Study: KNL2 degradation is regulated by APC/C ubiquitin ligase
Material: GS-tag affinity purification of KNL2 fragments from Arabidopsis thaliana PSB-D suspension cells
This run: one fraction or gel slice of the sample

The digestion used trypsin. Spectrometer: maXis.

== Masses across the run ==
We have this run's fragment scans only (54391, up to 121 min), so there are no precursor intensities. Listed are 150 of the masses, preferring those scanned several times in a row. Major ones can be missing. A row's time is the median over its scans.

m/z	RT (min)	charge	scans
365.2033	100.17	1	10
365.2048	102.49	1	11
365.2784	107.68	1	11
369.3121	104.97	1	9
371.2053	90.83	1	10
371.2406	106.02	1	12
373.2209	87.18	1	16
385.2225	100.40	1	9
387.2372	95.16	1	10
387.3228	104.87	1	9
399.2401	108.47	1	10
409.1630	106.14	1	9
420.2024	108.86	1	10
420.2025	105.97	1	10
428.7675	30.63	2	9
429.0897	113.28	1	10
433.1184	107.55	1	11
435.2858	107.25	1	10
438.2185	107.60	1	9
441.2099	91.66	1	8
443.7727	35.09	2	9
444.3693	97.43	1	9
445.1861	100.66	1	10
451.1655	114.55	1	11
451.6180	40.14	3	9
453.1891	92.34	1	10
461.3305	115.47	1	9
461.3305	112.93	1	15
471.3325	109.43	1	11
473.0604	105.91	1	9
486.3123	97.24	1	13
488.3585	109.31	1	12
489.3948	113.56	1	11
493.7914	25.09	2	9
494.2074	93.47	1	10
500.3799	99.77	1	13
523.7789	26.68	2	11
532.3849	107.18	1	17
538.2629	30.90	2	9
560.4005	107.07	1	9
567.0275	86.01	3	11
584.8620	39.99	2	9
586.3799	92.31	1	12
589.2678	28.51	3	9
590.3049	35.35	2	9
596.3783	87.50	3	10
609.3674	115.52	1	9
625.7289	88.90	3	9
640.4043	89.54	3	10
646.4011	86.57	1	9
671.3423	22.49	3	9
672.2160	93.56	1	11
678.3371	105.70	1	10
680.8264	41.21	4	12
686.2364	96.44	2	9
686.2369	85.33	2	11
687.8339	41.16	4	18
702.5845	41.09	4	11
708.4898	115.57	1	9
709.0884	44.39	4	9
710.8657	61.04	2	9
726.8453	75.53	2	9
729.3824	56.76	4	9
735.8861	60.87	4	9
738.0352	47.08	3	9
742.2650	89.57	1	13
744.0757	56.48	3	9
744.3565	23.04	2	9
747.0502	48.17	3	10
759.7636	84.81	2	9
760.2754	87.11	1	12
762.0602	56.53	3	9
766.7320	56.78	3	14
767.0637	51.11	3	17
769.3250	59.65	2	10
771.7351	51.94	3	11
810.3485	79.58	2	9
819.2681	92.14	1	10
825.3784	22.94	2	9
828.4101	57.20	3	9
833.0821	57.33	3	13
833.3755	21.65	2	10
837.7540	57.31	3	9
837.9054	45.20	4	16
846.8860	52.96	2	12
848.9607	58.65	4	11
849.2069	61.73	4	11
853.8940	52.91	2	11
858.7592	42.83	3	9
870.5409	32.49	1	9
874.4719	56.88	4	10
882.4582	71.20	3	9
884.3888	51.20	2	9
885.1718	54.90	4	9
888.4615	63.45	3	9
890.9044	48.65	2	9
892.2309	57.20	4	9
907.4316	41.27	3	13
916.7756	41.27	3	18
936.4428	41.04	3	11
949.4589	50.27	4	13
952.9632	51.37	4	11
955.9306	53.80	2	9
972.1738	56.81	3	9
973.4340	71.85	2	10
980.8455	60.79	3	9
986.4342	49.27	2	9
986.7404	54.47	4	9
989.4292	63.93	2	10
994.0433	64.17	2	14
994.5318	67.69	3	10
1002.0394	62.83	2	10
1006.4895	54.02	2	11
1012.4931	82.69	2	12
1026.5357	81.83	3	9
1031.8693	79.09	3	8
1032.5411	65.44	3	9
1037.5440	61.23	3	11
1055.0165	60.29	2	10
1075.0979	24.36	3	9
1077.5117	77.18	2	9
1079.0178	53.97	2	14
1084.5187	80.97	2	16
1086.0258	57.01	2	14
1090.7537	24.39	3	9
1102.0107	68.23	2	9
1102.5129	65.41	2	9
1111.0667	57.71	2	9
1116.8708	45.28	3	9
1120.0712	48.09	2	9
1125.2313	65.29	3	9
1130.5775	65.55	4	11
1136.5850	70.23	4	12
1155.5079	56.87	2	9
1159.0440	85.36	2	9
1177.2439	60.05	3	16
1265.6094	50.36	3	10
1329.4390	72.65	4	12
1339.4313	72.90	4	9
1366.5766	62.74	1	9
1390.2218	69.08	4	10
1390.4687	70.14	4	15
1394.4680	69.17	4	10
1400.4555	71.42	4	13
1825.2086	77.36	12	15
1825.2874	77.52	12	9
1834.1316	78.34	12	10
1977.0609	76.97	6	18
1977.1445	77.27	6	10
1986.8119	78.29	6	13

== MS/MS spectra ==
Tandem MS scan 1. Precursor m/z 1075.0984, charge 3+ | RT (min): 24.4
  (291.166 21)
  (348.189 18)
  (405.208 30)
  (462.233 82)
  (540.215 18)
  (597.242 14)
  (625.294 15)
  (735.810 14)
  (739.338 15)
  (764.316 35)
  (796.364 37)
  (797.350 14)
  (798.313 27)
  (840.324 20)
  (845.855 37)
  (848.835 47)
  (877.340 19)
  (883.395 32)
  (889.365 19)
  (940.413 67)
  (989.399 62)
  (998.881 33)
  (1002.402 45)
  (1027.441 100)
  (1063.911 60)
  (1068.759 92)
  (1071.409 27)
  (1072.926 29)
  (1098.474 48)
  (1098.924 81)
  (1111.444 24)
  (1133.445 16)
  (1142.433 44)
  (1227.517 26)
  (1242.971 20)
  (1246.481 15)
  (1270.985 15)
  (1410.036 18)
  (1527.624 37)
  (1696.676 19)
Matches:
- GGSGGSHGGGSGFGGESGGSYGGGEEASGSGGGYGGGSGK: very strong
Peak identities:
m/z 291.17: y3
m/z 348.19: y4
m/z 405.21: y5
m/z 462.23: y6
m/z 540.22: b7
m/z 597.24: b8
m/z 625.29: y7
m/z 735.81: y18²⁺
m/z 739.34: y9
m/z 764.32: y19²⁺
m/z 796.36: y10
m/z 798.31: b11
m/z 845.86: y20²⁺
m/z 848.84: b21²⁺
m/z 877.34: b22²⁺
m/z 883.40: y11
m/z 889.37: y21²⁺
m/z 940.41: y12
m/z 998.88: b25²⁺
m/z 1002.40: b13
m/z 1027.44: y13
m/z 1098.47: y14
m/z 1098.92: b27²⁺
m/z 1111.44: y27²⁺
m/z 1133.45: b28-H2O²⁺
m/z 1142.43: b28²⁺
m/z 1227.52: y15
m/z 1242.97: b31²⁺
m/z 1410.04: b35²⁺
m/z 1527.62: y19
m/z 1696.68: b21

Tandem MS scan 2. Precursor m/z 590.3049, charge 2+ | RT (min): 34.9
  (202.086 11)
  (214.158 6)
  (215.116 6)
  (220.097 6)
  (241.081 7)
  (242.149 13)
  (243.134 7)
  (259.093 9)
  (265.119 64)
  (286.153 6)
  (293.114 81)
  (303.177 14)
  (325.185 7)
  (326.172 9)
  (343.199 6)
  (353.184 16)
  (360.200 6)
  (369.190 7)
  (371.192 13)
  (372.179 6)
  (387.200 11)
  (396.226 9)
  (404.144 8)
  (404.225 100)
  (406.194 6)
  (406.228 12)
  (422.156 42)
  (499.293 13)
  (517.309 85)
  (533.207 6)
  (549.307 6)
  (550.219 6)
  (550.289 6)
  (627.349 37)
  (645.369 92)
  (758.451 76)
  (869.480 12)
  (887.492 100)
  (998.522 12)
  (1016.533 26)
Matches:
- YEELQITAGR: very strong
Peak identities:
m/z 215.12: y2-NH3
m/z 241.08: internal EE-H2O
m/z 242.15: internal LQ
m/z 243.13: internal EL
m/z 259.09: internal EE
m/z 265.12: a2
m/z 286.15: y3-NH3
m/z 293.11: b2
m/z 303.18: y3
m/z 325.19: internal QIT-H2O
m/z 343.20: internal QIT
m/z 353.18: internal ELQ-H2O
m/z 371.19: internal ELQ
m/z 372.18: internal EEL
m/z 387.20: y4-NH3
m/z 404.14: b3-H2O
m/z 404.23: y4
m/z 422.16: b3
m/z 499.29: y5-H2O
m/z 517.31: y5
m/z 645.37: y6
m/z 758.45: y7
m/z 869.48: y8-H2O
m/z 887.49: y8
m/z 998.52: y9-H2O
m/z 1016.53: y9

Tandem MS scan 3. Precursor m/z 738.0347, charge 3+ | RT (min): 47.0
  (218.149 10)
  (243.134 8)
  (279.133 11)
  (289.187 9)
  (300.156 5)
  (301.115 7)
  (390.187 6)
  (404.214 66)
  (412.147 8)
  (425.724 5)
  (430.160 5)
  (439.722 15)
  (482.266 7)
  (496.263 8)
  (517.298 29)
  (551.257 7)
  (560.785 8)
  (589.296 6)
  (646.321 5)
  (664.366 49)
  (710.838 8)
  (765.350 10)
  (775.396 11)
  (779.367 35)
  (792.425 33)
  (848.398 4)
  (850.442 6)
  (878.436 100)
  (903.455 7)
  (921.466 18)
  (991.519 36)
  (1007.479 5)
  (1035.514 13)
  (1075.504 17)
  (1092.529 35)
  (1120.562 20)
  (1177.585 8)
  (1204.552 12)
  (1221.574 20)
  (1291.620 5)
Matches:
- LGEHNIDVLEGNEQFIN[+0.9840]AAK: very strong
Peak identities:
m/z 218.15: y2
m/z 243.13: internal LE
m/z 289.19: y3
m/z 300.16: b3
m/z 301.12: internal EGN
m/z 390.19: b7²⁺
m/z 404.21: y4
m/z 430.16: internal EGNE
m/z 439.72: b8²⁺
m/z 496.26: b9²⁺
m/z 517.30: y5
m/z 551.26: b5
m/z 560.79: b10²⁺
m/z 589.30: b11²⁺
m/z 646.32: b12²⁺
m/z 664.37: y6
m/z 710.84: b13²⁺
m/z 775.40: y7-NH3
m/z 779.37: b7
m/z 792.43: y7
m/z 848.40: b15²⁺
m/z 850.44: a8
m/z 878.44: b8
m/z 903.46: y8-H2O
m/z 921.47: y8
m/z 991.52: b9
m/z 1035.51: y9
m/z 1075.50: y10-NH3
m/z 1092.53: y10
m/z 1120.56: b10
m/z 1177.59: b11
m/z 1204.55: y11-NH3
m/z 1221.57: y11
m/z 1291.62: b12

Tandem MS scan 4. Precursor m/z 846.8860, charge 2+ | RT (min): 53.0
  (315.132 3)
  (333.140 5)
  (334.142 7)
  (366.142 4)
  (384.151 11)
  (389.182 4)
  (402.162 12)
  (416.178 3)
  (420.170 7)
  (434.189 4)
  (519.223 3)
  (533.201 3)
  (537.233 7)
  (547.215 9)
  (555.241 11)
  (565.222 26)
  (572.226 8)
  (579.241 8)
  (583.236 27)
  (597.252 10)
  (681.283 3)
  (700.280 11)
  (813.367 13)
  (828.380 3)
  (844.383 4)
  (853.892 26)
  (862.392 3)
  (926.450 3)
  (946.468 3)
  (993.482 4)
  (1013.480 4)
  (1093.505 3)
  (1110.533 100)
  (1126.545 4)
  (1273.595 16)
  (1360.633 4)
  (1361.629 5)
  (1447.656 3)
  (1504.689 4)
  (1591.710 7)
Matches:
- GM[+15.9949]QHSQKITFEGQAD: weak
Peak identities:
m/z 315.13: y3-H2O
m/z 333.14: y3
m/z 813.37: b7
m/z 862.39: y8-H2O
m/z 926.45: b8
m/z 1360.63: b12
m/z 1361.63: b12 isotope

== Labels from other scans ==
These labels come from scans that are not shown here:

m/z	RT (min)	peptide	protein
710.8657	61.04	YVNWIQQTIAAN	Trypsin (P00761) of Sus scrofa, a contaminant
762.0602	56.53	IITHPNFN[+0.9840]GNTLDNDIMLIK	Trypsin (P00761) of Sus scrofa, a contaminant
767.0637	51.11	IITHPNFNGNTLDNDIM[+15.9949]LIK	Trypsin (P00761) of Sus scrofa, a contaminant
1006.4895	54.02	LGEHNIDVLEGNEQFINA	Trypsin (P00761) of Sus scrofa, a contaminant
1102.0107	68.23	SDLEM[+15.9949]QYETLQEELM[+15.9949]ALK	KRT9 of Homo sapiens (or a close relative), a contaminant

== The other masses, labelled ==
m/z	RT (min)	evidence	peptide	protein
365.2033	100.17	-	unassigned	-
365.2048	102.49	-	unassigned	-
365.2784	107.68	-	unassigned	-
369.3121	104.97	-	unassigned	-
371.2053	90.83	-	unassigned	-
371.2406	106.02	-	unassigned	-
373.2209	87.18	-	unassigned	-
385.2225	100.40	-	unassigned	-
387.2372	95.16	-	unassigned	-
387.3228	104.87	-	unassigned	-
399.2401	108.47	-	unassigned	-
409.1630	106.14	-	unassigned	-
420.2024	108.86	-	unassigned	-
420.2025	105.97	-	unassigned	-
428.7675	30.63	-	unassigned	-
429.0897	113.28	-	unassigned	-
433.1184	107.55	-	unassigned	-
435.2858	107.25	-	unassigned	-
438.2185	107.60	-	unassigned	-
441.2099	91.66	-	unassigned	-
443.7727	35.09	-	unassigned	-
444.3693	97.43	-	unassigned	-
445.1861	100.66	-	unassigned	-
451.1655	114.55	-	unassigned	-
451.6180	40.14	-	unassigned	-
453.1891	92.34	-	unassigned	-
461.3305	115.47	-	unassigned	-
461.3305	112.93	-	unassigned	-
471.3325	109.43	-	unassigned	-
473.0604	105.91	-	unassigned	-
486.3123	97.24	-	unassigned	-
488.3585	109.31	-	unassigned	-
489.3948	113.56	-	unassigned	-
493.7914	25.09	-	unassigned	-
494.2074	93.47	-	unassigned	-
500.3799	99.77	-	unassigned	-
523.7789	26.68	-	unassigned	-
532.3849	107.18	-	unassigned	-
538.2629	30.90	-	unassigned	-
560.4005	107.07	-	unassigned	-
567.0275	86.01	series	probably a PEG-type polymer or detergent, in a series with steps of C2H4O	-
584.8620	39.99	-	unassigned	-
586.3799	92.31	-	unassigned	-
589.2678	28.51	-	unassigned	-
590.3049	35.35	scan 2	YEELQITAGR	KRT1 of Homo sapiens (or a close relative), a contaminant
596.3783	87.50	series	probably a PEG-type polymer or detergent, in a series with steps of C2H4O	-
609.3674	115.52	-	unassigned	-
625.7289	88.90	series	probably a PEG-type polymer or detergent, in a series with steps of C2H4O	-
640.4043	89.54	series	probably a PEG-type polymer or detergent, in a series with steps of C2H4O	-
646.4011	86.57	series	probably a PEG-type polymer or detergent, in a series with steps of C2H4O	-
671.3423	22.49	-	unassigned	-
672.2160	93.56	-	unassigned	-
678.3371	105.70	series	probably a PEG-type polymer or detergent, in a series with steps of C2H4O	-
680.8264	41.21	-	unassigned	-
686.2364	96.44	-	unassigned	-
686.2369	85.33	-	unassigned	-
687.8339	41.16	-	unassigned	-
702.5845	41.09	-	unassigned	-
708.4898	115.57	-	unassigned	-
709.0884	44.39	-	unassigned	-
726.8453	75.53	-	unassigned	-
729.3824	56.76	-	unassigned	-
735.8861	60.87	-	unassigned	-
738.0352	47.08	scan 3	LGEHNIDVLEGNEQFIN[+0.9840]AAK	Trypsin (P00761) of Sus scrofa, a contaminant
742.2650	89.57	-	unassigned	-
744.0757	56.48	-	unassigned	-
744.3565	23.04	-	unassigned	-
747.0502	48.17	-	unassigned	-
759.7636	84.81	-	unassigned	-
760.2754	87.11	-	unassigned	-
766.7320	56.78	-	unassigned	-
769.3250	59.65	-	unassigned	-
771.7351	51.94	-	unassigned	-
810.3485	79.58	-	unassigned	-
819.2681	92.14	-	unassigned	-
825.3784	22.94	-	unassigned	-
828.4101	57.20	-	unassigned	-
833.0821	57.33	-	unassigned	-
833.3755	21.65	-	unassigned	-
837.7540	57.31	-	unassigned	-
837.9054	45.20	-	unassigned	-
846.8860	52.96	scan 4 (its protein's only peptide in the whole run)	GM[+15.9949]QHSQKITFEGQAD (uncertain)	ATJ3, if the peptide is right (rests on one peptide)
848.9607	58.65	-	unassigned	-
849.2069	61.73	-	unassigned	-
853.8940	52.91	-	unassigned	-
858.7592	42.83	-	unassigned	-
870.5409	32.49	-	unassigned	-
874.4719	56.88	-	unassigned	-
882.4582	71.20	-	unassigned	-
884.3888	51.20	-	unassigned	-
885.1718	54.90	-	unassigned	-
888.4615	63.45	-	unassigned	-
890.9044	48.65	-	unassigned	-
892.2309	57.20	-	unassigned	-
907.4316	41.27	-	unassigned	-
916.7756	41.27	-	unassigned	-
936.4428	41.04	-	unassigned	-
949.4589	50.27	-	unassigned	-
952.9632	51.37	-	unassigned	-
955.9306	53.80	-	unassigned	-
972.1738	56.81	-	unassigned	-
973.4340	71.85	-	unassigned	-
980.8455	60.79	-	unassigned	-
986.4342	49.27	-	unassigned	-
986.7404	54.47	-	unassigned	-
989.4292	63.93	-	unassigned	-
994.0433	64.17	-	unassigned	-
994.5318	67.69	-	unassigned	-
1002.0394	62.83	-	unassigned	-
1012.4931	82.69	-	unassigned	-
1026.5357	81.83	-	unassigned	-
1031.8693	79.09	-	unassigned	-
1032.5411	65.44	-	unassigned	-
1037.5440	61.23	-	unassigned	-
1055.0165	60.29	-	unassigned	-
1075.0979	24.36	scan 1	GGSGGSHGGGSGFGGESGGSYGGGEEASGSGGGYGGGSGK	KRT9 of Homo sapiens (or a close relative), a contaminant
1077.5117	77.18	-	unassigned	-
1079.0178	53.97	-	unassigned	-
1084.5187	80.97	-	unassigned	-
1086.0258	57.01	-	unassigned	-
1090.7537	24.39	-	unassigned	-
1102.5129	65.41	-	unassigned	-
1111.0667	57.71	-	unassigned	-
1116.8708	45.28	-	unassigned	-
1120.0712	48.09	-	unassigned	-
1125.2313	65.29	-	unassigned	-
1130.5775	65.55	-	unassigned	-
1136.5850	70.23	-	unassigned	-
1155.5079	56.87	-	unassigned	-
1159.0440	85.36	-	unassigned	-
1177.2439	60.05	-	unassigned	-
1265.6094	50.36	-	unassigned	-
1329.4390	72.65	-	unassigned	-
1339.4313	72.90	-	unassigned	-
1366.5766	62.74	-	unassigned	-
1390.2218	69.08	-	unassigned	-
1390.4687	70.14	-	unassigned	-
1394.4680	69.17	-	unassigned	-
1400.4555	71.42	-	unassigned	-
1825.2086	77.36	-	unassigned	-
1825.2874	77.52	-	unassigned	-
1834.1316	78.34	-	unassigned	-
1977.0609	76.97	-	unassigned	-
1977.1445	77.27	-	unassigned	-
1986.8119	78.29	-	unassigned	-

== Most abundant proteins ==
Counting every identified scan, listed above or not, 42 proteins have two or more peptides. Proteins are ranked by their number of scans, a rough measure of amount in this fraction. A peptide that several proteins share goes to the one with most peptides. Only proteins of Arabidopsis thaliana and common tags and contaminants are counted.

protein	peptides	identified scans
Trypsin (P00761, Sus scrofa), a common contaminant	34	299
Beta-galactosidase (lacZ, P00722, Escherichia coli)	7	200
Keratin, type II cytoskeletal 1 (KRT1, P04264, Homo sapiens), a common contaminant	43	179
Keratin, type I cytoskeletal 10 (KRT10, P13645, Homo sapiens), a common contaminant	37	159
Keratin, type I cytoskeletal 9 (KRT9, P35527, Homo sapiens), a common contaminant	34	128
Keratin, type II cytoskeletal 2 epidermal (KRT2, P35908, Homo sapiens), a common contaminant	33	112
Albumin (ALB, P02768, Homo sapiens), a common contaminant	17	43
Keratin, type I cytoskeletal 14 (KRT14, P02533, Homo sapiens), a common contaminant	15	42
Clathrin heavy chain 1 (CHC1, Q0WNJ6)	16	32
Keratin, type II cytoskeletal 6A (KRT6A, P02538, Homo sapiens), a common contaminant	13	32
Ovalbumin (SERPINB14, P01012, Gallus gallus), a common contaminant	8	23
Keratin, type II cytoskeletal 5 (KRT5, P13647, Homo sapiens), a common contaminant	5	19
Acetyl-CoA carboxylase 2 (ACC2, F4I1L3)	12	16
Keratin, type I cytoskeletal 16 (KRT16, P08779, Homo sapiens), a common contaminant	6	15
DExH-box ATP-dependent RNA helicase DExH12 (BRR2A, Q9SYP1)	6	12
Kinesin-like protein KIN-14A (KIN14A, Q9LX99)	5	12
Clustered mitochondria protein (FMT, F4J5S1)	6	11
Alpha-S1-casein (CSN1S1, P02662, Bos taurus), a common contaminant	3	8
EMB2765 (AXX17_At2g35650, A0A178VV92)	6	7
Enhancer of mRNA-decapping protein 4 (VCS, Q9LTT8)	4	7
Beta-casein (CSN2, P02666, Bos taurus), a common contaminant	2	7
Desmoglein-1 (DSG1, Q02413, Homo sapiens), a common contaminant	4	6
Kinetochore-associated protein KNL-2 homolog (KNL2, F4KCE9)	3	6
Keratin, type I cytoskeletal 17 (KRT17, Q04695, Homo sapiens), a common contaminant	2	6
Dermcidin (DCD, P81605, Homo sapiens), a common contaminant	4	5
E3 ubiquitin-protein ligase KEG (KEG, Q9FY48)	3	5
Heat shock 70 kDa protein 1 (HSP70-1, P22953) (or a close relative)	3	5
Protein CROWDED NUCLEI 1 (CRWN1, F4HRT5)	3	5
Heat shock 70 kDa protein 5 (HSP70-5, Q9S9N1)	2	5
Midasin (MDN1, A0A1P8AUY4)	3	4
Clathrin heavy chain 2 (CHC2, Q0WLB5)	2	4
Ribulose bisphosphate carboxylase large chain (rbcL, O03042)	2	4
Ubiquitin-ribosomal protein eL40z fusion protein (RPL40A, B9DHA6) (or a close relative)	2	4
Hornerin (HRNR, Q86YZ3, Homo sapiens), a common contaminant	2	4
Filaggrin-2 (FLG2, Q5D862, Homo sapiens), a common contaminant	2	4
Nuclear pore complex protein NUP155 (NUP155, F4HXV6)	2	3
ATP synthase subunit beta, chloroplastic (atpB, P19366)	2	3
hypothetical protein (AN1_LOCUS26742, A0A654GF01)	2	3
Protein MODIFIER OF SNC1 1 (MOS1, Q9SB63)	2	2
Elongator complex protein 1 (ELP1, Q9FNA4)	2	2
Zinc finger CCCH domain-containing protein 19 (NERD, Q9SIV5)	2	2
Lysozyme C (LYZ, P00698, Gallus gallus), a common contaminant	2	2